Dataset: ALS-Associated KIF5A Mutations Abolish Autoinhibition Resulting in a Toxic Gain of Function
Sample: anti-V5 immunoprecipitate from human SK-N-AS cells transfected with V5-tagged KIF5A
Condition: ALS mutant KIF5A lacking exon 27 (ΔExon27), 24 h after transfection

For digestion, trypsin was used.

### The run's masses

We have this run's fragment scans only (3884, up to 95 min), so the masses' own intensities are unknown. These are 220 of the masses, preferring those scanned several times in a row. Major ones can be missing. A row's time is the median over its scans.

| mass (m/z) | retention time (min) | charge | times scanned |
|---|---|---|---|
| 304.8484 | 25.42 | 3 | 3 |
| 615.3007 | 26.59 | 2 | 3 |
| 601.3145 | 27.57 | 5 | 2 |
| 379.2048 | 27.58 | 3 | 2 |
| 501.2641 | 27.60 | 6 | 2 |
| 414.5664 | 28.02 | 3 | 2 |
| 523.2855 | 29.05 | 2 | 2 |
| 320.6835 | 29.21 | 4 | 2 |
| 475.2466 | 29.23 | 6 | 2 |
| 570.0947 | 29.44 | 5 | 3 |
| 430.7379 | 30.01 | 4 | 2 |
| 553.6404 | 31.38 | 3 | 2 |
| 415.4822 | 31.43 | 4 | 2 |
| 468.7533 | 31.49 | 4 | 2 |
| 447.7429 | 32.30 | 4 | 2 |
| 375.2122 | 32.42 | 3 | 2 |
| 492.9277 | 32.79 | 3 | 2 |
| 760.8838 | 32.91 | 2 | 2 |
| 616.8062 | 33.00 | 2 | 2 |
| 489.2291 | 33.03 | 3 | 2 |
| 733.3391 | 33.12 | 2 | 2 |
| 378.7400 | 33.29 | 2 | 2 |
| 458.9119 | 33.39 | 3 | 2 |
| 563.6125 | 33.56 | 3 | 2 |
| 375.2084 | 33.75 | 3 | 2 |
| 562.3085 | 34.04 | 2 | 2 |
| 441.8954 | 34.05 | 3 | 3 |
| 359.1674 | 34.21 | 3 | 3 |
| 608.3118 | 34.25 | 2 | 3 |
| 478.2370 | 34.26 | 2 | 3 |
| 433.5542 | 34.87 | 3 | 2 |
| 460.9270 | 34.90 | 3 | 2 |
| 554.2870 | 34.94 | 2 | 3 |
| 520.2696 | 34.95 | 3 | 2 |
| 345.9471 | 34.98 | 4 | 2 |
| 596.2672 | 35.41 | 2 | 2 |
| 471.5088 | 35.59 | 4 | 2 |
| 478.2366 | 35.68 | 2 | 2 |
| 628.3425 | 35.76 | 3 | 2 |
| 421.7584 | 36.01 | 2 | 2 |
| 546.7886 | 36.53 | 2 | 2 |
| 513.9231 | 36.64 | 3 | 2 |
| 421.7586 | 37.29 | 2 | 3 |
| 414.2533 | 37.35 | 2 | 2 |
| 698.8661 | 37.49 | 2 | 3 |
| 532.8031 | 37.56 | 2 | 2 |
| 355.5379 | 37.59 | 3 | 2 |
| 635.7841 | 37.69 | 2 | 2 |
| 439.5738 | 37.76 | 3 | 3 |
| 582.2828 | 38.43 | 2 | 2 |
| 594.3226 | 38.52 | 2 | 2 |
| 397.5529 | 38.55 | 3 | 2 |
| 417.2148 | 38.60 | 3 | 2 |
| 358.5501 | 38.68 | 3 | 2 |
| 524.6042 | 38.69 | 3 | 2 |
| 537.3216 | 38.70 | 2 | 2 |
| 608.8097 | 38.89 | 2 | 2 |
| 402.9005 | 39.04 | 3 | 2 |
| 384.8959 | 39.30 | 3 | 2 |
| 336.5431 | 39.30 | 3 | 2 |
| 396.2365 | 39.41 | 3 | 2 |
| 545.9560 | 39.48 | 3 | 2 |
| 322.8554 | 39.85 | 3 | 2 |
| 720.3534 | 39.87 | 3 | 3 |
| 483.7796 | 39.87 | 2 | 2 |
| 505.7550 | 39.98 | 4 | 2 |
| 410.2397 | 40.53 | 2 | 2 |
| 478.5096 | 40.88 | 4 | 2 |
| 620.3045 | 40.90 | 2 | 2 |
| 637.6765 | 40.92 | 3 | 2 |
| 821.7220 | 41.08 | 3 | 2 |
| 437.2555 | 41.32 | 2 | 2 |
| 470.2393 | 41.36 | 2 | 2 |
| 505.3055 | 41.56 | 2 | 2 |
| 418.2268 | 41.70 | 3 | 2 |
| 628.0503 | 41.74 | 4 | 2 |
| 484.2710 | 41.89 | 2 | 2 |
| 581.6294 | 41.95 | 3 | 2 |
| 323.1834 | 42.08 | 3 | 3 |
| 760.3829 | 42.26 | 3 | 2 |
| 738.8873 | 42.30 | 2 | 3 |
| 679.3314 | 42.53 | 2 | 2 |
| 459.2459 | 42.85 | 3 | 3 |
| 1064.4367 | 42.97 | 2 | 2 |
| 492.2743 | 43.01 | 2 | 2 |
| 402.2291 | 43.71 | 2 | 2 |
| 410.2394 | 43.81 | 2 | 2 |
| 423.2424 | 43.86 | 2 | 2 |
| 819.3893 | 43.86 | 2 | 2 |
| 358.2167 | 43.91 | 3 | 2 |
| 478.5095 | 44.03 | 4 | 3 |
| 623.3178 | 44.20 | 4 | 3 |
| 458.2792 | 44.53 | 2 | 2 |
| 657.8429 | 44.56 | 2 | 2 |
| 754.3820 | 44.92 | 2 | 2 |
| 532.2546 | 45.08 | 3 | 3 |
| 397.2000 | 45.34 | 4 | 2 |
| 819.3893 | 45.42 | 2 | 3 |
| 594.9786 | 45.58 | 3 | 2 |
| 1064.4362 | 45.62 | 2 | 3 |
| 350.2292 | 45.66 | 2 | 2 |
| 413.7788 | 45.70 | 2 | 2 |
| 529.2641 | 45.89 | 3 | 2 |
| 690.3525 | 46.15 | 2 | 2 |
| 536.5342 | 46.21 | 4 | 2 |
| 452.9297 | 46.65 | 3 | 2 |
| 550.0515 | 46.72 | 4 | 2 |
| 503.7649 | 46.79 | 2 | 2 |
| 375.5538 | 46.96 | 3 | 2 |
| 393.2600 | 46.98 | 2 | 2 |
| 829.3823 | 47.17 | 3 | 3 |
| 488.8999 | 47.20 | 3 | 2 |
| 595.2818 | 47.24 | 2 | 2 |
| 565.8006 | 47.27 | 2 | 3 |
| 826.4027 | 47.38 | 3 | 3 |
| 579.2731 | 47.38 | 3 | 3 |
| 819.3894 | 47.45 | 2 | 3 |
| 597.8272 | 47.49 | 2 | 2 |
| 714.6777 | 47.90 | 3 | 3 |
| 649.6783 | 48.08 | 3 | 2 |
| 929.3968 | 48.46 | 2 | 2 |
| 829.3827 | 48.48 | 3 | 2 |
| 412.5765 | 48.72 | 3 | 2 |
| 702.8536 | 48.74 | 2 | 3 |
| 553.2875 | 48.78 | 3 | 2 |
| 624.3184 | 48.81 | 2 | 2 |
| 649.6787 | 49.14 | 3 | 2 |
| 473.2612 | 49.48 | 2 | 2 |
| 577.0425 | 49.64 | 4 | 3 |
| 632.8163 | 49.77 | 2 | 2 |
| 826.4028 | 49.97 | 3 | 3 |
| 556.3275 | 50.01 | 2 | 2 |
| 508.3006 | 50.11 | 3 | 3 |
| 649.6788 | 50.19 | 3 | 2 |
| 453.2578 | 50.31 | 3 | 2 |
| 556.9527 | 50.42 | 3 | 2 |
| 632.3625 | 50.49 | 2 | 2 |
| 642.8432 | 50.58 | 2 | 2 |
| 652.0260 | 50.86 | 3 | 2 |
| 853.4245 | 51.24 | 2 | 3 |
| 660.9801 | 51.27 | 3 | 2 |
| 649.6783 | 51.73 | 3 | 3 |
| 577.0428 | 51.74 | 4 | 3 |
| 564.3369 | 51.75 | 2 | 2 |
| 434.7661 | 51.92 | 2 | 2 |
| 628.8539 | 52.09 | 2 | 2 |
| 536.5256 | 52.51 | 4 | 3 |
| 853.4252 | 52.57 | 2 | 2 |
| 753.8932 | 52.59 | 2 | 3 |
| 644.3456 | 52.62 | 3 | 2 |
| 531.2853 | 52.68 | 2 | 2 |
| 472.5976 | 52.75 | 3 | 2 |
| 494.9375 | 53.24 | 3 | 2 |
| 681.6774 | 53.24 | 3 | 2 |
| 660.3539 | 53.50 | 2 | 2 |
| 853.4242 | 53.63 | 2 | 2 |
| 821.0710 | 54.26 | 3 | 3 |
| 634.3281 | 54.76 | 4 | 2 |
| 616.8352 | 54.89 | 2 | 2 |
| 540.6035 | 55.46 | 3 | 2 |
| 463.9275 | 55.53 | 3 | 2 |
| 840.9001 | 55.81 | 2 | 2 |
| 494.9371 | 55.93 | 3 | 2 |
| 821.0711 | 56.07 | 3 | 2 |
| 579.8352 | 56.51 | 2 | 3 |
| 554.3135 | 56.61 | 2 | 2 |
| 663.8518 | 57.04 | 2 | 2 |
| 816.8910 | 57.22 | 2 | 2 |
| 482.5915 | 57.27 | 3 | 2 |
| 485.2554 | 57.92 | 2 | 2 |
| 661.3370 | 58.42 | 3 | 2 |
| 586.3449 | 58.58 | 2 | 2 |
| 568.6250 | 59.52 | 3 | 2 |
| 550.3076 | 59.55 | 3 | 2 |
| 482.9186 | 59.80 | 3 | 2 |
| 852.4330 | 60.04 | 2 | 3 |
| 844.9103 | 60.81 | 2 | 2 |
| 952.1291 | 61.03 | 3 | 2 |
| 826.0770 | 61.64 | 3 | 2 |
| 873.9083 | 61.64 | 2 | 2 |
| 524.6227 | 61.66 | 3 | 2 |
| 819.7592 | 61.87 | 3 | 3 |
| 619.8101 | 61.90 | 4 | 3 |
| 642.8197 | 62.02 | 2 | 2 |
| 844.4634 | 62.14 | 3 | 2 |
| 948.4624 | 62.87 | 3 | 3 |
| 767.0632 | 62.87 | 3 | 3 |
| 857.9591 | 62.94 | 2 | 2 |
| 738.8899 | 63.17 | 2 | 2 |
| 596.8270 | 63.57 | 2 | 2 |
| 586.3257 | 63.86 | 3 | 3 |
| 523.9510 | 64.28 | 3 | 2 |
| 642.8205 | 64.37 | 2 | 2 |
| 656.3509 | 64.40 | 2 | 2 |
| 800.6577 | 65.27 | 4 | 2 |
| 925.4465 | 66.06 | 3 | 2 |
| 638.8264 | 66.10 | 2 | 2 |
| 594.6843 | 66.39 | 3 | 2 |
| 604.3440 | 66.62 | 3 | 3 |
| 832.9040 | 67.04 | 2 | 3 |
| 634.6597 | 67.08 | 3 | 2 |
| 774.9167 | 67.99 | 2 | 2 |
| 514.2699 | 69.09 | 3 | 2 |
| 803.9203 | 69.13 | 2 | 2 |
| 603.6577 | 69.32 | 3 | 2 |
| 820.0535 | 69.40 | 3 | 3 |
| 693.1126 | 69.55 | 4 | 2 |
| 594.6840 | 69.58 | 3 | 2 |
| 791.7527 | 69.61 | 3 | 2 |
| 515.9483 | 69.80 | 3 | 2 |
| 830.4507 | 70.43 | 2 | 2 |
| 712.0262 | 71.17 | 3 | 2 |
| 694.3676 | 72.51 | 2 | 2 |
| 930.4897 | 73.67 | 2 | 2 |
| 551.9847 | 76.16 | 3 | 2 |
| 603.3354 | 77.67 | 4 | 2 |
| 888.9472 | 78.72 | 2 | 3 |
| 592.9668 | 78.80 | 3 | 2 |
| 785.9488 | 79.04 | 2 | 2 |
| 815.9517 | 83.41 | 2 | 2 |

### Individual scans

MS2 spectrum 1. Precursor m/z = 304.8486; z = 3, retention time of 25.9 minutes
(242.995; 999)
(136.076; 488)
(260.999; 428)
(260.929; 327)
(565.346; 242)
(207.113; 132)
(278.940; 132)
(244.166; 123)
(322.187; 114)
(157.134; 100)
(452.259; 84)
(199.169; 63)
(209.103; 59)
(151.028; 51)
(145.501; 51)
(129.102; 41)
Top hit: LAYIAHPK - fairly high, 90%
From: Large ribosomal subunit protein eL29 (RPL29, P47914)
Annotated peaks:
(242.995; 999) <?>
(136.076; 488) <immonium Y>
(260.999; 428) <?>
(260.929; 327) <?>
(565.346; 242) <y5>
(207.113; 132) <?>
(278.940; 132) <?>
(244.166; 123) <y2>
(322.187; 114) <internal-IAH>
(157.134; 100) <a2>
(452.259; 84) <y4>
(199.169; 63) <?>
(209.103; 59) <?>
(151.028; 51) <?>
(145.501; 51) <?>
(129.102; 41) <y1-H2O>

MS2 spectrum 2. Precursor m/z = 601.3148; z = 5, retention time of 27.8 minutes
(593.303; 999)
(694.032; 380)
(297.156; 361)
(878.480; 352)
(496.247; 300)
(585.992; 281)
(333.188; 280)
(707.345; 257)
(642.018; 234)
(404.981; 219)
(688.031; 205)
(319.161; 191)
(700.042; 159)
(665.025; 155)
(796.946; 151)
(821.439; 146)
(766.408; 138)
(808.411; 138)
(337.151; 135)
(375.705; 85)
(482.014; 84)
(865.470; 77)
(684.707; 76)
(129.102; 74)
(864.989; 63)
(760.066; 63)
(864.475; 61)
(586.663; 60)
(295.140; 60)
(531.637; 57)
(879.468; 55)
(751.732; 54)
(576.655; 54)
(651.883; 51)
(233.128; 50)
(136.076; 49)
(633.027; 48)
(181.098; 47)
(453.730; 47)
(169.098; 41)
Top hit: RGHSAQIAKPVRPGHYPASSPTNPYGTR - fairly high, 90%
From: Kinesin heavy chain isoform 5A (KIF5A, Q12840)
Annotated peaks:
(593.303; 999) <y5>
(694.032; 380) <?>
(297.156; 361) <y5++>
(878.480; 352) <b16++>
(496.247; 300) <y4>
(585.992; 281) <b16+++>
(333.188; 280) <y3>
(707.345; 257) <y6>
(642.018; 234) <b18+++>
(404.981; 219) <?>
(688.031; 205) <?>
(319.161; 191) <b6++>
(700.042; 159) <b20+++>
(665.025; 155) <?>
(796.946; 151) <b15++>
(821.439; 146) <b8>
(766.408; 138) <?>
(808.411; 138) <?>
(337.151; 135) <?>
(375.705; 85) <b7++>
(482.014; 84) <?>
(865.470; 77) <?>
(684.707; 76) <?>
(129.102; 74) <?>
(864.989; 63) <?>
(760.066; 63) <?>
(864.475; 61) <?>
(586.663; 60) <?>
(295.140; 60) <?>
(531.637; 57) <b15+++>
(879.468; 55) <?>
(751.732; 54) <y21+++>
(576.655; 54) <?>
(651.883; 51) <?>
(233.128; 50) <?>
(136.076; 49) <immonium Y>
(633.027; 48) <?>
(181.098; 47) <?>
(453.730; 47) <?>
(169.098; 41) <internal-PA>

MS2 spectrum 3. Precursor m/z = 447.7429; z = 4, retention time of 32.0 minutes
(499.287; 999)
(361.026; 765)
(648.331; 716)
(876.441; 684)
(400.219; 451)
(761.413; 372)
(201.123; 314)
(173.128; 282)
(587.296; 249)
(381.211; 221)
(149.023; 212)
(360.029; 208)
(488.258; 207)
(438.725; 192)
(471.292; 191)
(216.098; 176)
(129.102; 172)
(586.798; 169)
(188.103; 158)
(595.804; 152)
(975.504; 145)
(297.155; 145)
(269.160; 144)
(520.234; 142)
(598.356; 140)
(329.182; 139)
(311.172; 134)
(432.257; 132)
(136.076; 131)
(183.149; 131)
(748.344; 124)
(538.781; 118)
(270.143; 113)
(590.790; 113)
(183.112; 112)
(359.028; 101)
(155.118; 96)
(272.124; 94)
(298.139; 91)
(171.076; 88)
Top hit: KAEAVVNTVDISEREK - high, 99%
From: pre-rRNA 2'-O-ribose RNA methyltransferase FTSJ3 (FTSJ3, Q8IY81)
Annotated peaks:
(499.287; 999) <b5>
(361.026; 765) <?>
(648.331; 716) <y5>
(876.441; 684) <y7>
(400.219; 451) <b4>
(761.413; 372) <y6>
(201.123; 314) <internal-TV>
(173.128; 282) <internal-TV-CO>
(587.296; 249) <y10-NH3++>
(381.211; 221) <y6++>
(149.023; 212) <?>
(360.029; 208) <?>
(488.258; 207) <y8++>
(438.725; 192) <y7++>
(471.292; 191) <a5>
(216.098; 176) <internal-NT>
(129.102; 172) <y1-H2O>
(586.798; 169) <y10-H2O++>
(188.103; 158) <internal-NT-CO>
(595.804; 152) <y10++>
(975.504; 145) <y8>
(297.155; 145) <?>
(269.160; 144) <?>
(520.234; 142) <?>
(598.356; 140) <b6>
(329.182; 139) <b3>
(311.172; 134) <b3-H2O>
(432.257; 132) <y3>
(136.076; 131) <?>
(183.149; 131) <?>
(748.344; 124) <?>
(538.781; 118) <y9++>
(270.143; 113) <?>
(590.790; 113) <?>
(183.112; 112) <b2-NH3>
(359.028; 101) <?>
(155.118; 96) <?>
(272.124; 94) <internal-AEA>
(298.139; 91) <?>
(171.076; 88) <?>

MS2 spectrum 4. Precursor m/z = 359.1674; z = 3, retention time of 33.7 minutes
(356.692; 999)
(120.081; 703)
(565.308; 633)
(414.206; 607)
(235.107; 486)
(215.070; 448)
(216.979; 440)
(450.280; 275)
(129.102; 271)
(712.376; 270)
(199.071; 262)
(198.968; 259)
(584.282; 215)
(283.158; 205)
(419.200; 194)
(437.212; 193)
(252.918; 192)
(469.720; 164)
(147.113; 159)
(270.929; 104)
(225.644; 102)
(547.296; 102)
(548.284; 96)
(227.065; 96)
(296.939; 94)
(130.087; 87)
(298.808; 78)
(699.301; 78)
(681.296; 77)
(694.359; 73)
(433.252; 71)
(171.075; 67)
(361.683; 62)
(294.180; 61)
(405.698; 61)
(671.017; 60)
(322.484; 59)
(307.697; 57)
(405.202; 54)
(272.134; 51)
Top hit: M(+15.99)TDFDRFK - high, 99%
From: Large ribosomal subunit protein eL14 (RPL14, P50914)
Annotated peaks:
(356.692; 999) <y5++>
(120.081; 703) <immonium F>
(565.308; 633) <y4>
(414.206; 607) <y6++>
(235.107; 486) <?>
(215.070; 448) <?>
(216.979; 440) <?>
(450.280; 275) <y3>
(129.102; 271) <y1-H2O>
(712.376; 270) <y5>
(199.071; 262) <?>
(198.968; 259) <?>
(584.282; 215) <?>
(283.158; 205) <y4++>
(419.200; 194) <internal-FDR>
(437.212; 193) <?>
(252.918; 192) <?>
(469.720; 164) <?>
(147.113; 159) <y1>
(270.929; 104) <?>
(225.644; 102) <y3++>
(547.296; 102) <y4-H2O>
(548.284; 96) <y4-NH3>
(227.065; 96) <?>
(296.939; 94) <?>
(130.087; 87) <y1-NH3>
(298.808; 78) <?>
(699.301; 78) <?>
(681.296; 77) <?>
(694.359; 73) <?>
(433.252; 71) <y3-NH3>
(171.075; 67) <?>
(361.683; 62) <?>
(294.180; 61) <y2>
(405.698; 61) <?>
(671.017; 60) <?>
(322.484; 59) <?>
(307.697; 57) <?>
(405.202; 54) <y6-H2O++>
(272.134; 51) <internal-DR>

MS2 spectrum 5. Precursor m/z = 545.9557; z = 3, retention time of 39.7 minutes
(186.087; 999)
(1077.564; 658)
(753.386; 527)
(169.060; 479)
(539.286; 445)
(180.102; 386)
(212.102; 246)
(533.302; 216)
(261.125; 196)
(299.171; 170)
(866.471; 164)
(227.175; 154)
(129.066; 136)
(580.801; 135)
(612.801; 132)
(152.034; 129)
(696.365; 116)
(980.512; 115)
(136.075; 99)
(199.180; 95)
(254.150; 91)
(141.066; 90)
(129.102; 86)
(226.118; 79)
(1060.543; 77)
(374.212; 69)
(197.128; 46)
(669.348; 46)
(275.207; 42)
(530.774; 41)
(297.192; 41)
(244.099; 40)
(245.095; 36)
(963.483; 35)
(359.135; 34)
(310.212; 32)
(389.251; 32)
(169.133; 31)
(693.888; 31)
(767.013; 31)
Top hit: GQILM(+15.99)PNIGYGSNKK - high, 99%
From: Large ribosomal subunit protein eL32 (RPL32, P62910)
Annotated peaks:
(186.087; 999) <b2>
(1077.564; 658) <y10>
(753.386; 527) <y7>
(169.060; 479) <b2-NH3>
(539.286; 445) <y10++>
(180.102; 386) <?>
(212.102; 246) <internal-PN>
(533.302; 216) <y5>
(261.125; 196) <internal-LM(+15.99)>
(299.171; 170) <b3>
(866.471; 164) <y8>
(227.175; 154) <internal-IL>
(129.066; 136) <?>
(580.801; 135) <y11-CH4SO++>
(612.801; 132) <y11++>
(152.034; 129) <?>
(696.365; 116) <y6>
(980.512; 115) <y9>
(136.075; 99) <immonium Y>
(199.180; 95) <internal-IL-CO>
(254.150; 91) <?>
(141.066; 90) <?>
(129.102; 86) <y1-H2O>
(226.118; 79) <?>
(1060.543; 77) <y10-NH3>
(374.212; 69) <internal-ILM(+15.99)>
(197.128; 46) <?>
(669.348; 46) <y12++>
(275.207; 42) <y2>
(530.774; 41) <y10-NH3++>
(297.192; 41) <?>
(244.099; 40) <?>
(245.095; 36) <internal-M(+15.99)P>
(963.483; 35) <y9-NH3>
(359.135; 34) <internal-M(+15.99)PN>
(310.212; 32) <?>
(389.251; 32) <y3>
(169.133; 31) <?>
(693.888; 31) <?>
(767.013; 31) <?>

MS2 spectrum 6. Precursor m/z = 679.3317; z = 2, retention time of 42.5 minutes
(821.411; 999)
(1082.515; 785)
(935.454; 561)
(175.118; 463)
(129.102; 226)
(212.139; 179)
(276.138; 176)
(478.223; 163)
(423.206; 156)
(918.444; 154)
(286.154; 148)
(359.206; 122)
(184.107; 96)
Top hit: M(+15.99)KFNPFVTSDR - high, 99%
From: Ribosomal protein uL24-like (RPL26L1, Q9UNX3) (or a close relative)
Annotated peaks:
(821.411; 999) <y7>
(1082.515; 785) <y9>
(935.454; 561) <y8>
(175.118; 463) <y1>
(129.102; 226) <?>
(212.139; 179) <b2-CH4SO>
(276.138; 176) <b2>
(478.223; 163) <y4>
(423.206; 156) <b3>
(918.444; 154) <?>
(286.154; 148) <?>
(359.206; 122) <b3-CH4SO>
(184.107; 96) <?>

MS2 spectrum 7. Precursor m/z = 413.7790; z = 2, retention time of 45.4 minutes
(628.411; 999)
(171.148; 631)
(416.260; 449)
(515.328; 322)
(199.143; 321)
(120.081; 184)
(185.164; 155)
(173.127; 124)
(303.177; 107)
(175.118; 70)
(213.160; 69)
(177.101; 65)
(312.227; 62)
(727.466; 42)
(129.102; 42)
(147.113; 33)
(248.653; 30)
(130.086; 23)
Top hit: VVLVLAGR - high, 99%
From: Large ribosomal subunit protein eL27 (RPL27, P61353)
Annotated peaks:
(628.411; 999) <y6>
(171.148; 631) <a2>
(416.260; 449) <y4>
(515.328; 322) <y5>
(199.143; 321) <b2>
(120.081; 184) <?>
(185.164; 155) <internal-VL-CO>
(173.127; 124) <?>
(303.177; 107) <y3>
(175.118; 70) <y1>
(213.160; 69) <internal-VL>
(177.101; 65) <?>
(312.227; 62) <b3>
(727.466; 42) <?>
(129.102; 42) <?>
(147.113; 33) <?>
(248.653; 30) <?>
(130.086; 23) <?>

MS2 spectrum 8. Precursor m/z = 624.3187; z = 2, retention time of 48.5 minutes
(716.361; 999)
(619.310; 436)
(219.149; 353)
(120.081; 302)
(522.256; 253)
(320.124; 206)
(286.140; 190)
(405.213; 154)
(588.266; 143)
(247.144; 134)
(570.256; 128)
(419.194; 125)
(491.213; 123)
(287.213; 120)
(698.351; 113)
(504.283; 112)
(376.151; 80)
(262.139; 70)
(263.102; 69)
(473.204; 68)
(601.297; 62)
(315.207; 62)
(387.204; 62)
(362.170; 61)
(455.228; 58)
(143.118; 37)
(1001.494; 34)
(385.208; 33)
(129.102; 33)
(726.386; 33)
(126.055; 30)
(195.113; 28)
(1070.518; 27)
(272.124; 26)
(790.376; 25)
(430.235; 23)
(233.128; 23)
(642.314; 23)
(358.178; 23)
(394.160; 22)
Top hit: VFDGIPPPYDK - high, 99%
From: Large ribosomal subunit protein uL13 (RPL13A, P40429) (or a close relative)
Annotated peaks:
(716.361; 999) <y6>
(619.310; 436) <y5>
(219.149; 353) <a2>
(120.081; 302) <immonium F>
(522.256; 253) <y4>
(320.124; 206) <internal-FDG>
(286.140; 190) <internal-DGI>
(405.213; 154) <?>
(588.266; 143) <?>
(247.144; 134) <b2>
(570.256; 128) <internal-PPPYD>
(419.194; 125) <b4>
(491.213; 123) <?>
(287.213; 120) <?>
(698.351; 113) <y6-H2O>
(504.283; 112) <?>
(376.151; 80) <internal-PYD>
(262.139; 70) <y2>
(263.102; 69) <internal-FD>
(473.204; 68) <internal-PPYD>
(601.297; 62) <y5-H2O>
(315.207; 62) <?>
(387.204; 62) <?>
(362.170; 61) <b3>
(455.228; 58) <internal-PPPY>
(143.118; 37) <?>
(1001.494; 34) <y9>
(385.208; 33) <?>
(129.102; 33) <y1-H2O>
(726.386; 33) <b7>
(126.055; 30) <?>
(195.113; 28) <internal-PP>
(1070.518; 27) <?>
(272.124; 26) <?>
(790.376; 25) <?>
(430.235; 23) <?>
(233.128; 23) <?>
(642.314; 23) <?>
(358.178; 23) <internal-PPY>
(394.160; 22) <?>

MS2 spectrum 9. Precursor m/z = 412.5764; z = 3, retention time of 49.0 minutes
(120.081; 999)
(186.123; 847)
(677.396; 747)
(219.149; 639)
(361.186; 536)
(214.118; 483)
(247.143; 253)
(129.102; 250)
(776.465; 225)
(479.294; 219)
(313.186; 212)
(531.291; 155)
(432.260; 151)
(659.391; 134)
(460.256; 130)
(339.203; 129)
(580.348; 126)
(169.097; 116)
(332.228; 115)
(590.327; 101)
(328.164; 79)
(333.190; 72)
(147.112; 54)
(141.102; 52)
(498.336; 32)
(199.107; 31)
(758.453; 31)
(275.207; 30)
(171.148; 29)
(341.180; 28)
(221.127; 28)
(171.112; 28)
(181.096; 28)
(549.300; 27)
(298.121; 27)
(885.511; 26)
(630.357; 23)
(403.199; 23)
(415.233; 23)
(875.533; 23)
Top hit: FVNVVPTFGKK - high, 99%
From: Ubiquitin-like FUBI-ribosomal protein eS30 fusion protein (FAU, P62861)
Annotated peaks:
(120.081; 999) <immonium F>
(186.123; 847) <internal-GK>
(677.396; 747) <y6>
(219.149; 639) <a2>
(361.186; 536) <b3>
(214.118; 483) <internal-VN>
(247.143; 253) <b2>
(129.102; 250) <y1-H2O>
(776.465; 225) <y7>
(479.294; 219) <y4>
(313.186; 212) <internal-VNV>
(531.291; 155) <internal-PTFGK>
(432.260; 151) <a4>
(659.391; 134) <y6-H2O>
(460.256; 130) <b4>
(339.203; 129) <y6++>
(580.348; 126) <y5>
(169.097; 116) <?>
(332.228; 115) <y3>
(590.327; 101) <?>
(328.164; 79) <?>
(333.190; 72) <a3>
(147.112; 54) <y1>
(141.102; 52) <?>
(498.336; 32) <?>
(199.107; 31) <internal-PT>
(758.453; 31) <y7-H2O>
(275.207; 30) <y2>
(171.148; 29) <?>
(341.180; 28) <?>
(221.127; 28) <?>
(171.112; 28) <internal-PT-CO>
(181.096; 28) <internal-PT-H2O>
(549.300; 27) <?>
(298.121; 27) <?>
(885.511; 26) <?>
(630.357; 23) <?>
(403.199; 23) <internal-PTFG>
(415.233; 23) <?>
(875.533; 23) <y8>

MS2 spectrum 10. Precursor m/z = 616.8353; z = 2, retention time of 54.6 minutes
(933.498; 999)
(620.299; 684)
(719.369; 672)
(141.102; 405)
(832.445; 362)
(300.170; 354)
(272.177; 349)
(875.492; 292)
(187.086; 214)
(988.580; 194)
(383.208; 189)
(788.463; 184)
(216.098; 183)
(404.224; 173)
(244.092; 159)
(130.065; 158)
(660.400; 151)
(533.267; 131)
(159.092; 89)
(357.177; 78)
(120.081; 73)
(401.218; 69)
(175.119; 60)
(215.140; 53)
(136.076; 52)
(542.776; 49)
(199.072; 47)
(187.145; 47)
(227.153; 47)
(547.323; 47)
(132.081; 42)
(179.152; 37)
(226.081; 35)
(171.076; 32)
Top hit: LWTLVSEQTR - high, 99%
From: Large ribosomal subunit protein uL15 (RPL27A, P46776)
Annotated peaks:
(933.498; 999) <y8>
(620.299; 684) <y5>
(719.369; 672) <y6>
(141.102; 405) <?>
(832.445; 362) <y7>
(300.170; 354) <b2>
(272.177; 349) <a2>
(875.492; 292) <?>
(187.086; 214) <?>
(988.580; 194) <?>
(383.208; 189) <b3-H2O>
(788.463; 184) <?>
(216.098; 183) <?>
(404.224; 173) <y3>
(244.092; 159) <?>
(130.065; 158) <?>
(660.400; 151) <?>
(533.267; 131) <y4>
(159.092; 89) <immonium W>
(357.177; 78) <?>
(120.081; 73) <?>
(401.218; 69) <b3>
(175.119; 60) <y1>
(215.140; 53) <internal-TL>
(136.076; 52) <?>
(542.776; 49) <?>
(199.072; 47) <?>
(187.145; 47) <internal-TL-CO>
(227.153; 47) <?>
(547.323; 47) <?>
(132.081; 42) <?>
(179.152; 37) <?>
(226.081; 35) <?>
(171.076; 32) <?>

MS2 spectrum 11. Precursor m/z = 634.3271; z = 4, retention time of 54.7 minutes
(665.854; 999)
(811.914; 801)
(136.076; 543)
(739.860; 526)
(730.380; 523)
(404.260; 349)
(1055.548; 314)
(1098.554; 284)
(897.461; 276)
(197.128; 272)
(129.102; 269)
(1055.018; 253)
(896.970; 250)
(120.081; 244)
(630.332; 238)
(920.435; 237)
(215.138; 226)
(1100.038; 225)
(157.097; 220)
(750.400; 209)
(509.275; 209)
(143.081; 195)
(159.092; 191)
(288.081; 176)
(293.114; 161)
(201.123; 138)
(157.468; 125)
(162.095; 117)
Top hit: AAVPSGASTGIYEALELRDNDKTR - fairly high, 90%
From: Alpha-enolase (ENO1, P06733)
Annotated peaks:
(665.854; 999) <y11++>
(811.914; 801) <y13++>
(136.076; 543) <immonium Y>
(739.860; 526) <?>
(730.380; 523) <y12++>
(404.260; 349) <y3>
(1055.548; 314) <?>
(1098.554; 284) <y20++>
(897.461; 276) <?>
(197.128; 272) <internal-VP>
(129.102; 269) <?>
(1055.018; 253) <y19++>
(896.970; 250) <y15++>
(120.081; 244) <?>
(630.332; 238) <y10++>
(920.435; 237) <?>
(215.138; 226) <?>
(1100.038; 225) <?>
(157.097; 220) <?>
(750.400; 209) <?>
(509.275; 209) <y8++>
(143.081; 195) <b2>
(159.092; 191) <?>
(288.081; 176) <?>
(293.114; 161) <internal-YE>
(201.123; 138) <?>
(157.468; 125) <?>
(162.095; 117) <?>

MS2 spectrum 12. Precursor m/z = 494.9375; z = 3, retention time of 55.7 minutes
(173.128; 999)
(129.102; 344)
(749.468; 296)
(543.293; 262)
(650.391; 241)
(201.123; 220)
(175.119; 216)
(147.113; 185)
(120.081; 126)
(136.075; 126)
Top hit: TVTAM(+15.99)DVVYALKR - fairly high, 90%
From: Histone H4 (H4C1, P62805)
Annotated peaks:
(173.128; 999) <a2>
(129.102; 344) <?>
(749.468; 296) <y6>
(543.293; 262) <?>
(650.391; 241) <y5>
(201.123; 220) <b2>
(175.119; 216) <y1>
(147.113; 185) <?>
(120.081; 126) <?>
(136.075; 126) <immonium Y>

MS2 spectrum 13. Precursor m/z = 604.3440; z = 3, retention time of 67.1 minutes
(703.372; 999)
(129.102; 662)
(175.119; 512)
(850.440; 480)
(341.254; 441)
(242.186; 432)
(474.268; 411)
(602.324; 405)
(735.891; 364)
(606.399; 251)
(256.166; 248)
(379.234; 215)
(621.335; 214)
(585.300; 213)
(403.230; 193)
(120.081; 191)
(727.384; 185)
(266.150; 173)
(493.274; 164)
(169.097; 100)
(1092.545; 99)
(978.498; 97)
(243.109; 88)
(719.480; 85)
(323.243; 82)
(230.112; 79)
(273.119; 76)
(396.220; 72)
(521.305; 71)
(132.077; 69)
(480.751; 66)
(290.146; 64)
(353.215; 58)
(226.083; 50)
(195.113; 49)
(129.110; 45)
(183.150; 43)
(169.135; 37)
Top hit: LKVPPAINQFTQALDR - high, 99%
From: Large ribosomal subunit protein eL8 (RPL7A, P62424)
Annotated peaks:
(703.372; 999) <y6>
(129.102; 662) <?>
(175.119; 512) <y1>
(850.440; 480) <y7>
(341.254; 441) <b3>
(242.186; 432) <b2>
(474.268; 411) <y4>
(602.324; 405) <y5>
(735.891; 364) <y13++>
(606.399; 251) <b6>
(256.166; 248) <?>
(379.234; 215) <internal-PPAI>
(621.335; 214) <internal-PPAINQ>
(585.300; 213) <y5-NH3>
(403.230; 193) <y3>
(120.081; 191) <immonium F>
(727.384; 185) <?>
(266.150; 173) <internal-PPA>
(493.274; 164) <internal-PPAIN>
(169.097; 100) <internal-PA>
(1092.545; 99) <y9>
(978.498; 97) <y8>
(243.109; 88) <internal-NQ>
(719.480; 85) <b7>
(323.243; 82) <b3-H2O>
(230.112; 79) <internal-TQ>
(273.119; 76) <y2-NH3>
(396.220; 72) <?>
(521.305; 71) <?>
(132.077; 69) <?>
(480.751; 66) <y8-H2O++>
(290.146; 64) <y2>
(353.215; 58) <?>
(226.083; 50) <?>
(195.113; 49) <internal-PP>
(129.110; 45) <?>
(183.150; 43) <?>
(169.135; 37) <?>

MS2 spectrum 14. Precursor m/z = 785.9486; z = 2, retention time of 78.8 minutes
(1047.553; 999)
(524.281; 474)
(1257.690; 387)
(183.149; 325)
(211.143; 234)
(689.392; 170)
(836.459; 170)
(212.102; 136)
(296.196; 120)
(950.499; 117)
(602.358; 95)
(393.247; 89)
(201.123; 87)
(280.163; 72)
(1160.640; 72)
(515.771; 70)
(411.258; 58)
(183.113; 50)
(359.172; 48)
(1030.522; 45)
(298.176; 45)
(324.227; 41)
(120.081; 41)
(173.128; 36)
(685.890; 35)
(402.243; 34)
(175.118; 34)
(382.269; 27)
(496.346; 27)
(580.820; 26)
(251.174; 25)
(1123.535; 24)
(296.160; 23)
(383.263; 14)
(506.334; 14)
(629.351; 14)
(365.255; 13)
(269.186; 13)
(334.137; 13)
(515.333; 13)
Top hit: ISLPLPNFSSLNLR - high, 99%
From: Vimentin (VIM, P08670)
Annotated peaks:
(1047.553; 999) <y9>
(524.281; 474) <y9++>
(1257.690; 387) <y11>
(183.149; 325) <internal-LP-CO>
(211.143; 234) <internal-LP>
(689.392; 170) <y6>
(836.459; 170) <y7>
(212.102; 136) <internal-PN>
(296.196; 120) <b3-H2O>
(950.499; 117) <y8>
(602.358; 95) <y5>
(393.247; 89) <b4-H2O>
(201.123; 87) <b2>
(280.163; 72) <internal-SLP-H2O>
(1160.640; 72) <y10>
(515.771; 70) <y9-NH3++>
(411.258; 58) <b4>
(183.113; 50) <b2-H2O>
(359.172; 48) <internal-PNF>
(1030.522; 45) <y9-NH3>
(298.176; 45) <internal-SLP>
(324.227; 41) <internal-LPL>
(120.081; 41) <immonium F>
(173.128; 36) <a2>
(685.890; 35) <y12++>
(402.243; 34) <y3>
(175.118; 34) <y1>
(382.269; 27) <?>
(496.346; 27) <?>
(580.820; 26) <y10++>
(251.174; 25) <?>
(1123.535; 24) <?>
(296.160; 23) <?>
(383.263; 14) <a4>
(506.334; 14) <b5-H2O>
(629.351; 14) <y11++>
(365.255; 13) <?>
(269.186; 13) <?>
(334.137; 13) <?>
(515.333; 13) <y4>

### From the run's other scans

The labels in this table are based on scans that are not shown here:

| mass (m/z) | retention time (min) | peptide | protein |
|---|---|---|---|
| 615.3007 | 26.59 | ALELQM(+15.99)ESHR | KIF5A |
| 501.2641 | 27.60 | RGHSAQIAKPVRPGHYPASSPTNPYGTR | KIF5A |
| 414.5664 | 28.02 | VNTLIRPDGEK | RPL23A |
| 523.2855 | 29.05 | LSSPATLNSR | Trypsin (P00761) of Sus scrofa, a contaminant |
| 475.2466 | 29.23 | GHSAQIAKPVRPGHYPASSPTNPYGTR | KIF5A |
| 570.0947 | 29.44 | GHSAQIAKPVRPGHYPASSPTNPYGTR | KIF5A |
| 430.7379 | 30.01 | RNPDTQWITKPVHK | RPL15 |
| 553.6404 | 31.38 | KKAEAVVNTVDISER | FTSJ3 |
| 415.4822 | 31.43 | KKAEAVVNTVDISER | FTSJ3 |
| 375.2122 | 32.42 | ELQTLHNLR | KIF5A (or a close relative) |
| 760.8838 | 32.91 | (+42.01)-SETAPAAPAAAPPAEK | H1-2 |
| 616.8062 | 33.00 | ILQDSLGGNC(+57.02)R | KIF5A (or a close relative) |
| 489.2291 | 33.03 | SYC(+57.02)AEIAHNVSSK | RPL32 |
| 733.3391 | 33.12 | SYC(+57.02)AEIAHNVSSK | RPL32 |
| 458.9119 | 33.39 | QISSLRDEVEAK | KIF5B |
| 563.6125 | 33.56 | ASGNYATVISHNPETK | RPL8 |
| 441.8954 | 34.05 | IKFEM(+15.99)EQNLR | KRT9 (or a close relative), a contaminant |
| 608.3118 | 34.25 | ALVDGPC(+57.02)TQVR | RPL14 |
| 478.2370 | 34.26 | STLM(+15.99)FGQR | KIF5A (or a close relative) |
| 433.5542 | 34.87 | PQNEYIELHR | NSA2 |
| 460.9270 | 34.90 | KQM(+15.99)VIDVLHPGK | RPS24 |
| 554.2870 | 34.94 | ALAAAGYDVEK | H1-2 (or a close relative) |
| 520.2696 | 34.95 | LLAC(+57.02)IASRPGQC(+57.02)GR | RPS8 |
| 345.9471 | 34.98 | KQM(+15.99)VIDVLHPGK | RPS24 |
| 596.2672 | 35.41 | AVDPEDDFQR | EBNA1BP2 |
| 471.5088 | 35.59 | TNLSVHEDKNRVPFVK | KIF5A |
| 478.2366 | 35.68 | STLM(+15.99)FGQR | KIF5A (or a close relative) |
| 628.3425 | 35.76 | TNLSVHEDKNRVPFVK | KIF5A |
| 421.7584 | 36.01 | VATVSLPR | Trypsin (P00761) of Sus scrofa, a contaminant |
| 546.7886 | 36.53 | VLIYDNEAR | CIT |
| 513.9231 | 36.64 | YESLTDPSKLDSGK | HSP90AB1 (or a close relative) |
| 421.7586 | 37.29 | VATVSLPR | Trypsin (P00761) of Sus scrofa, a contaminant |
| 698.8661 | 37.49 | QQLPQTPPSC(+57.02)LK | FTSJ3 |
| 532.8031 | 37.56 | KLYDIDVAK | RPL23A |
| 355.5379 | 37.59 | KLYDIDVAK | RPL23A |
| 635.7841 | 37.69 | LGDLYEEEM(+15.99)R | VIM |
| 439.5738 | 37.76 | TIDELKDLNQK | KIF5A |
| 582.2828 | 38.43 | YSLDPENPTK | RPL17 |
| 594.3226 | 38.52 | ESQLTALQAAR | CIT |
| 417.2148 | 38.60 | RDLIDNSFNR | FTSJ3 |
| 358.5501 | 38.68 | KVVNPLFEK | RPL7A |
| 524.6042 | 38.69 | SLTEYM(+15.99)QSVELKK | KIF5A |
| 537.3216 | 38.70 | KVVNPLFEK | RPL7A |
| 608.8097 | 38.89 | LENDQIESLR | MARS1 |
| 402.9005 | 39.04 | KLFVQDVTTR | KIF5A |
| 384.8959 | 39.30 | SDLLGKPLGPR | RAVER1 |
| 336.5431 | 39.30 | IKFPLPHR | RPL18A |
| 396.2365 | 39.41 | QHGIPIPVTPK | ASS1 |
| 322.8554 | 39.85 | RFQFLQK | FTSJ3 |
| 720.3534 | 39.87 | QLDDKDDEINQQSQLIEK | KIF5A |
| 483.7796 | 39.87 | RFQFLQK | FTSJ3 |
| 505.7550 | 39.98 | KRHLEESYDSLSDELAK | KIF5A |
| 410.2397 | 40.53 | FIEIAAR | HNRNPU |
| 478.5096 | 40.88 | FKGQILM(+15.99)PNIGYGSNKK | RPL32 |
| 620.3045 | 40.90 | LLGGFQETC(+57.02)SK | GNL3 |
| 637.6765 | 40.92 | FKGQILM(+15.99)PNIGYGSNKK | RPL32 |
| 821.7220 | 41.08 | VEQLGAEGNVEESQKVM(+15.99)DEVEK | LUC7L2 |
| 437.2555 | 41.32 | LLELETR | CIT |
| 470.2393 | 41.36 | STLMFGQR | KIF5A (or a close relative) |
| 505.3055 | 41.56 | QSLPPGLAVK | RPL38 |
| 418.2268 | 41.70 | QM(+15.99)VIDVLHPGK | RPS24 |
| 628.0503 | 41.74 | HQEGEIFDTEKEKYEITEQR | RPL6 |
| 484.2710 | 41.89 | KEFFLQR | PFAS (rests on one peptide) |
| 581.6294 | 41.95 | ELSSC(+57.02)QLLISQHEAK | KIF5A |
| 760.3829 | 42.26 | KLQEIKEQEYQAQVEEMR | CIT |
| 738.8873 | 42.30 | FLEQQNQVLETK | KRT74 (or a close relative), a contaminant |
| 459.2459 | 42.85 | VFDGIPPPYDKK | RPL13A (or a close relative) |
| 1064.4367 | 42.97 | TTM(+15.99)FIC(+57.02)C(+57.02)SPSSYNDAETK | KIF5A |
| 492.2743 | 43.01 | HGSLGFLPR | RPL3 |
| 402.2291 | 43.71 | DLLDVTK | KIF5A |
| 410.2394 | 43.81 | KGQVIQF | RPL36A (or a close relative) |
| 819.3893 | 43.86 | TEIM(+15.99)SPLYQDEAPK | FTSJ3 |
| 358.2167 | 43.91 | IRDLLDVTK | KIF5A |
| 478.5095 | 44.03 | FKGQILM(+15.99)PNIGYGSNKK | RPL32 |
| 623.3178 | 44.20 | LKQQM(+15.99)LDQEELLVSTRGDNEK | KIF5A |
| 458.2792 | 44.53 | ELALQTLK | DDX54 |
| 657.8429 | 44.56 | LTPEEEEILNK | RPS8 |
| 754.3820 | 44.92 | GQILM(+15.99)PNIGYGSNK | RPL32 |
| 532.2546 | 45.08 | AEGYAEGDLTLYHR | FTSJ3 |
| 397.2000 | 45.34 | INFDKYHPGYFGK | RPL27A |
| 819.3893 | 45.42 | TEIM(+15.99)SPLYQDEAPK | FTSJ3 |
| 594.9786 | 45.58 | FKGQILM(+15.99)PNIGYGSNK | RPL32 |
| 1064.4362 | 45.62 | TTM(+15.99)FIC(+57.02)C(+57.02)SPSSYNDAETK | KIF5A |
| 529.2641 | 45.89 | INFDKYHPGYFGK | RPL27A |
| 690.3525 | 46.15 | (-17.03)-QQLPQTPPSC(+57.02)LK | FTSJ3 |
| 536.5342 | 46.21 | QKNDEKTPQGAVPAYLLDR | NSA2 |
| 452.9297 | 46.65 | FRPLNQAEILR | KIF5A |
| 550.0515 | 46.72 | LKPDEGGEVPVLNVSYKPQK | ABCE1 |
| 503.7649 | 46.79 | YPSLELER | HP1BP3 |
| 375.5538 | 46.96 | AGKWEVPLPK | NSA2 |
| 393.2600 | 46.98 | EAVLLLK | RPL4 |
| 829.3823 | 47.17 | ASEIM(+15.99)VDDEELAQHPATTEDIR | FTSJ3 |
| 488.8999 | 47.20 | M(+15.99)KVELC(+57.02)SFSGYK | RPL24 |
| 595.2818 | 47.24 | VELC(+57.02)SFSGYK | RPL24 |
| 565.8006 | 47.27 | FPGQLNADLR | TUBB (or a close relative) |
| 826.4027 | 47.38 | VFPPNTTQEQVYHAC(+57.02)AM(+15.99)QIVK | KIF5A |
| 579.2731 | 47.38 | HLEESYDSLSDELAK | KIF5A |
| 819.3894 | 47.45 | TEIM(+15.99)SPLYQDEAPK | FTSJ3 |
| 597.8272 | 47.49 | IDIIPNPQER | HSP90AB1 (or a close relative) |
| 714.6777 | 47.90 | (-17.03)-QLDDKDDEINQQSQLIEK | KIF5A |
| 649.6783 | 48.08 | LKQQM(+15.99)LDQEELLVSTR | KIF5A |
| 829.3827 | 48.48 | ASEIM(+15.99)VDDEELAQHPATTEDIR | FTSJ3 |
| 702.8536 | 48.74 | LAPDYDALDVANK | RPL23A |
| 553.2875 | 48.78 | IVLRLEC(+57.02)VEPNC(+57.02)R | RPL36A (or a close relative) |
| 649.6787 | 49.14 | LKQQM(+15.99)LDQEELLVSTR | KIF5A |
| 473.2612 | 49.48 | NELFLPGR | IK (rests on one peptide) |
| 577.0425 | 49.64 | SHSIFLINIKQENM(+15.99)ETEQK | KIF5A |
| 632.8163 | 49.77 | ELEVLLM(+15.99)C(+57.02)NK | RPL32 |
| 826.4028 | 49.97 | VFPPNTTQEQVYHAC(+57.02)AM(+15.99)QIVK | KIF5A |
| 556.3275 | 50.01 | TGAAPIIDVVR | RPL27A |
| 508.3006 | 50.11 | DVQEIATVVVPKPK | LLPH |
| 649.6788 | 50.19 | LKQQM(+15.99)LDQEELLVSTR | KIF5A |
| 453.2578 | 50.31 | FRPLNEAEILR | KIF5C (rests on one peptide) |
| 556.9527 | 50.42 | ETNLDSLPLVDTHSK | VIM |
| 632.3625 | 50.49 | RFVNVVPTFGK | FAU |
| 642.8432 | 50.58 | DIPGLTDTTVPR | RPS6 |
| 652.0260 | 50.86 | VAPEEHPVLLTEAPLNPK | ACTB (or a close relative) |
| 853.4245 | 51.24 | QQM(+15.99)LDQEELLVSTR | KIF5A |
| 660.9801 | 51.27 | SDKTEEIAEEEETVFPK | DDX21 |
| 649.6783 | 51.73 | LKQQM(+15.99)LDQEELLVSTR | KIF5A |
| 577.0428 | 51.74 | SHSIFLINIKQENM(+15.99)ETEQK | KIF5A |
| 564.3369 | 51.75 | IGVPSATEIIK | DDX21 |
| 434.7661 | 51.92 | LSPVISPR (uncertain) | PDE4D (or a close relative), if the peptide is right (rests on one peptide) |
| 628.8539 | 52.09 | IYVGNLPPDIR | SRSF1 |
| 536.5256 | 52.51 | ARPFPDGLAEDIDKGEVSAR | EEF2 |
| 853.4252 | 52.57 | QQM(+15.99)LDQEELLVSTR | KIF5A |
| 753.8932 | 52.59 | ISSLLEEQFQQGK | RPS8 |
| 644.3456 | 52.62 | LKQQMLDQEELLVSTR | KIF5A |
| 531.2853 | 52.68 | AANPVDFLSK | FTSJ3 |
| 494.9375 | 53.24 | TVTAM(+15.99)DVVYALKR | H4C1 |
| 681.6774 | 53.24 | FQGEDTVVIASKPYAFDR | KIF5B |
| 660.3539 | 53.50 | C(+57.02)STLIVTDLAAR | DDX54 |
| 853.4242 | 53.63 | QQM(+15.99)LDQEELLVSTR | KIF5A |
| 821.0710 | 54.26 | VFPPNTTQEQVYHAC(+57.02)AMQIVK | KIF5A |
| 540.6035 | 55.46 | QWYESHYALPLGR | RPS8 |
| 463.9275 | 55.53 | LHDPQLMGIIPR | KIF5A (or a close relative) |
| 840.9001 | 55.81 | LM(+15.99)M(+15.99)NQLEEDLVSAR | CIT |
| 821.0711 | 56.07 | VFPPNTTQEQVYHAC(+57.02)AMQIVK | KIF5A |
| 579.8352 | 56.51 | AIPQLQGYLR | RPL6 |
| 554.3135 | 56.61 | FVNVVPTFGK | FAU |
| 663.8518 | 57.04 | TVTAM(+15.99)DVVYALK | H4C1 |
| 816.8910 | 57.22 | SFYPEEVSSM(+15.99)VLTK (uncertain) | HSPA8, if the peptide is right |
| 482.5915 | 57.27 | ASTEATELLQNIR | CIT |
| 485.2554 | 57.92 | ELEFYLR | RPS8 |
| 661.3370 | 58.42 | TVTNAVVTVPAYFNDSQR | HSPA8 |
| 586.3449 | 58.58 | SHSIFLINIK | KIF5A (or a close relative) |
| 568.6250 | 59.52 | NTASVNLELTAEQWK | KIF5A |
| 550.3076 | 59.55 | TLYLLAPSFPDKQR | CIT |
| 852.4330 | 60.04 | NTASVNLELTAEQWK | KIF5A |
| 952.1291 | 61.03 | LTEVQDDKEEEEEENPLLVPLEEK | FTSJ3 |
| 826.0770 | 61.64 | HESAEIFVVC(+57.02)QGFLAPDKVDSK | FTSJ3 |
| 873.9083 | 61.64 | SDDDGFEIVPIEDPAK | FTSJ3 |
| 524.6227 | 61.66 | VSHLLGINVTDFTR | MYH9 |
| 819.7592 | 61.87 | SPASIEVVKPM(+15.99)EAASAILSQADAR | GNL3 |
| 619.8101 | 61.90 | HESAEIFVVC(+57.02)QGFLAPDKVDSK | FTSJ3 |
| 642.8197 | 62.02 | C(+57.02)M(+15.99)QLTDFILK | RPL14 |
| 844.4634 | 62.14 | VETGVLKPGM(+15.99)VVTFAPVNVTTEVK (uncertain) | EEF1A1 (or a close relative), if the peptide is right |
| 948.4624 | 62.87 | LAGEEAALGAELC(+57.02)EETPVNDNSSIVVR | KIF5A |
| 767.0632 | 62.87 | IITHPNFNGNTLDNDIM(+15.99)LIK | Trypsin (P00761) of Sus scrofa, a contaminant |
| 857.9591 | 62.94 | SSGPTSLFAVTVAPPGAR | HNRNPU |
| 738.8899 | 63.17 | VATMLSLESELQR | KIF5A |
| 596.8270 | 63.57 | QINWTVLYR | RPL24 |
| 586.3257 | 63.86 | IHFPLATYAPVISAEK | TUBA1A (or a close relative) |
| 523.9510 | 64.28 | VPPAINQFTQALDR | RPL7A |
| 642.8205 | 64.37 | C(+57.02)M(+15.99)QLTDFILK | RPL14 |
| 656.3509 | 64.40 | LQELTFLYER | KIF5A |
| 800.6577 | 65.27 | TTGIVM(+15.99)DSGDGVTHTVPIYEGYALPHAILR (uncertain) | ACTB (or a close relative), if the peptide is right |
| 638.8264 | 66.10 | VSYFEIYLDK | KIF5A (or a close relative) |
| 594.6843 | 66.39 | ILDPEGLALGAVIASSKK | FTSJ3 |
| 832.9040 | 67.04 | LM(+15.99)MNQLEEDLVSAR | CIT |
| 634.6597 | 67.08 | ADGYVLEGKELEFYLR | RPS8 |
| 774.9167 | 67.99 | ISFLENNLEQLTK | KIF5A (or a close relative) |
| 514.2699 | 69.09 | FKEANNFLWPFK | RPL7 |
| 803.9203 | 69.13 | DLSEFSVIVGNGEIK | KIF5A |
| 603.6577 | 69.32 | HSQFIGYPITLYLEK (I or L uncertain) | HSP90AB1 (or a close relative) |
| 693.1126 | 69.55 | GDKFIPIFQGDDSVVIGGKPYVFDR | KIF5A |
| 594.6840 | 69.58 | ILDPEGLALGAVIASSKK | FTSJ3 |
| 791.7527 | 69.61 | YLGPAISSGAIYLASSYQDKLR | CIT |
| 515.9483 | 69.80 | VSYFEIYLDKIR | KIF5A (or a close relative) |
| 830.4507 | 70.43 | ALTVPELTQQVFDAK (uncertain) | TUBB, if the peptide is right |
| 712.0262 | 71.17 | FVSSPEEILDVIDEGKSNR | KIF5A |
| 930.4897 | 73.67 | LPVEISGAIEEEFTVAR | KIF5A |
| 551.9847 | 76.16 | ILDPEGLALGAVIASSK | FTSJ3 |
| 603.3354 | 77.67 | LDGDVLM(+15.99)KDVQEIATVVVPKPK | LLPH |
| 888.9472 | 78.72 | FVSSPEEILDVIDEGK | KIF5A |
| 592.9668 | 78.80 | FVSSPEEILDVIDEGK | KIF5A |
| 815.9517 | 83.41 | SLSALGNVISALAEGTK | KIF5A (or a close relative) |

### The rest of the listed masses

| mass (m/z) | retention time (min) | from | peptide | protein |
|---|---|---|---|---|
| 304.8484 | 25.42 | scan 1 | LAYIAHPK | RPL29 |
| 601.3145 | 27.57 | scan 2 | RGHSAQIAKPVRPGHYPASSPTNPYGTR | KIF5A |
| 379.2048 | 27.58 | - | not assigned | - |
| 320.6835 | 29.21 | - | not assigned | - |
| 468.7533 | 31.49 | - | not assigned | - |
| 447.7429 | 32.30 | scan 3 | KAEAVVNTVDISEREK | FTSJ3 |
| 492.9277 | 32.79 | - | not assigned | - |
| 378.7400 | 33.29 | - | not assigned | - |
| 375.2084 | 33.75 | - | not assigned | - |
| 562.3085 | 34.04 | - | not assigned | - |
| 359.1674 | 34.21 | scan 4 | M(+15.99)TDFDRFK | RPL14 |
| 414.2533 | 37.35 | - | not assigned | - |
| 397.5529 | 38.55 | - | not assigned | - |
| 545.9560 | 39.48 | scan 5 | GQILM(+15.99)PNIGYGSNKK | RPL32 |
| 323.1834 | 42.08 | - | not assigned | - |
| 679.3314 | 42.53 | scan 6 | M(+15.99)KFNPFVTSDR | RPL26L1 (or a close relative) |
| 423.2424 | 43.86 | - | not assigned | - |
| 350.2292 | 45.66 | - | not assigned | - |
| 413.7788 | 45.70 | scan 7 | VVLVLAGR | RPL27 |
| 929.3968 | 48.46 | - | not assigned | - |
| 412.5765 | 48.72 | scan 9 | FVNVVPTFGKK | FAU |
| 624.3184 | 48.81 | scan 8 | VFDGIPPPYDK | RPL13A (or a close relative) |
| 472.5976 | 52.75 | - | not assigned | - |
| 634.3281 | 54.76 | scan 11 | AAVPSGASTGIYEALELRDNDKTR | ENO1 |
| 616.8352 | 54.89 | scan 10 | LWTLVSEQTR | RPL27A |
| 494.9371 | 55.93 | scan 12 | TVTAM(+15.99)DVVYALKR | H4C1 |
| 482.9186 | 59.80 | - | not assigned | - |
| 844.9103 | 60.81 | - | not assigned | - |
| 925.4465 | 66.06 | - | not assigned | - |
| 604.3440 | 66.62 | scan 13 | LKVPPAINQFTQALDR | RPL7A |
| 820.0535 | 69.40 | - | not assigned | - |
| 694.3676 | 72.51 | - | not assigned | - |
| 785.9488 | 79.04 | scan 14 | ISLPLPNFSSLNLR | VIM |

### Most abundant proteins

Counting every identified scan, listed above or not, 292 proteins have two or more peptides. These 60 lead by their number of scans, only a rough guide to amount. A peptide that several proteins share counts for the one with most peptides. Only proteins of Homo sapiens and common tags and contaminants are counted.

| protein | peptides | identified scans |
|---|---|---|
| Kinesin heavy chain isoform 5A (KIF5A, Q12840) | 86 | 356 |
| Citron Rho-interacting kinase (CIT, O14578) | 85 | 127 |
| pre-rRNA 2'-O-ribose RNA methyltransferase FTSJ3 (FTSJ3, Q8IY81) | 41 | 117 |
| Large ribosomal subunit protein uL23 (RPL23A, P62750) | 18 | 90 |
| Vimentin (VIM, P08670) | 38 | 64 |
| Large ribosomal subunit protein eL24 (RPL24, P83731) | 10 | 46 |
| Heat shock cognate 71 kDa protein (HSPA8, P11142) | 23 | 44 |
| Heterogeneous nuclear ribonucleoprotein U (HNRNPU, Q00839) | 25 | 42 |
| Small ribosomal subunit protein eS8 (RPS8, P62241) | 17 | 42 |
| Large ribosomal subunit protein eL32 (RPL32, P62910) | 12 | 37 |
| Guanine nucleotide-binding protein-like 3 (GNL3, Q9BVP2) | 22 | 36 |
| Nuclear mitotic apparatus protein 1 (NUMA1, Q14980) | 23 | 27 |
| Albumin (ALB, P02769, Bos taurus), a common contaminant | 22 | 26 |
| Heat shock protein HSP 90-beta (HSP90AB1, P08238) | 20 | 26 |
| Kinesin-1 heavy chain (KIF5B, P33176) | 19 | 26 |
| Keratin, type II cytoskeletal 1 (KRT1, P04264), a common contaminant | 24 | 25 |
| ATP-dependent RNA helicase DDX54 (DDX54, Q8TDD1) | 23 | 25 |
| Nucleolar GTP-binding protein 2 (GNL2, Q13823) | 20 | 24 |
| Tubulin beta chain (TUBB, P07437) | 15 | 22 |
| Large ribosomal subunit protein eL6 (RPL6, Q02878) | 11 | 21 |
| Probable rRNA-processing protein EBP2 (EBNA1BP2, Q99848) | 11 | 21 |
| Trypsin (P00761, Sus scrofa), a common contaminant | 4 | 21 |
| Fatty acid synthase (FASN, P49327) | 20 | 20 |
| Ubiquitin-ribosomal protein eS31 fusion protein (RPS27A, P62979) | 8 | 20 |
| RRP12-like protein (RRP12, Q5JTH9) | 18 | 19 |
| Large ribosomal subunit protein uL4 (RPL4, P36578) | 14 | 19 |
| Heterochromatin protein 1-binding protein 3 (HP1BP3, Q5SSJ5) | 15 | 18 |
| Small ribosomal subunit protein eS26 (RPS26, P62854) | 4 | 18 |
| Large ribosomal subunit protein eL8 (RPL7A, P62424) | 9 | 17 |
| CCAAT/enhancer-binding protein zeta (CEBPZ, Q03701) | 15 | 16 |
| Nucleolar RNA helicase 2 (DDX21, Q9NR30) | 15 | 16 |
| Large ribosomal subunit protein uL22 (RPL17, P18621) | 8 | 16 |
| Large ribosomal subunit protein uL15 (RPL27A, P46776) | 8 | 16 |
| Small ribosomal subunit protein eS24 (RPS24, P62847) | 6 | 16 |
| Large ribosomal subunit protein eL14 (RPL14, P50914) | 5 | 16 |
| Pyruvate kinase PKM (PKM, P14618) | 14 | 15 |
| Probable ATP-dependent RNA helicase DDX27 (DDX27, Q96GQ7) | 13 | 15 |
| Ribosome biogenesis protein NSA2 homolog (NSA2, O95478) | 11 | 15 |
| Actin, cytoplasmic 1 (ACTB, P60709) (or a close relative) | 9 | 15 |
| Probable ATP-dependent RNA helicase DDX46 (DDX46, Q7L014) | 14 | 14 |
| Polyadenylate-binding protein 1 (PABPC1, P11940) | 13 | 14 |
| Keratin, type I cytoskeletal 10 (KRT10, P13645), a common contaminant | 13 | 14 |
| Tubulin alpha-1A chain (TUBA1A, Q71U36) (or a close relative) | 11 | 14 |
| Elongation factor 1-alpha 1 (EEF1A1, P68104) (or a close relative) | 8 | 14 |
| Prelamin-A/C (LMNA, P02545) | 13 | 13 |
| Clathrin heavy chain 1 (CLTC, Q00610) | 13 | 13 |
| Keratin, type II cytoskeletal 2 epidermal (KRT2, P35908), a common contaminant | 13 | 13 |
| Poly [ADP-ribose] polymerase 1 (PARP1, P09874) | 12 | 12 |
| Heat shock 70 kDa protein 1A (HSPA1A, P0DMV8) | 10 | 12 |
| GTP-binding protein 4 (GTPBP4, Q9BZE4) | 10 | 12 |
| Histone H4 (H4C1, P62805) | 8 | 12 |
| Histone H1.2 (H1-2, P16403) | 8 | 12 |
| ATP-dependent RNA helicase A (DHX9, Q08211) | 10 | 11 |
| Keratin, type I cytoskeletal 9 (KRT9, P35527), a common contaminant | 9 | 11 |
| Small ribosomal subunit protein eS6 (RPS6, P62753) | 8 | 11 |
| Elongation factor 2 (EEF2, P13639) | 8 | 11 |
| Ribosome biogenesis regulatory protein homolog (RRS1, Q15050) | 8 | 11 |
| Large ribosomal subunit protein uL3 (RPL3, P39023) | 7 | 11 |
| Ubiquitin-like FUBI-ribosomal protein eS30 fusion protein (FAU, P62861) | 5 | 11 |
| Nucleolin (NCL, P19338) | 10 | 10 |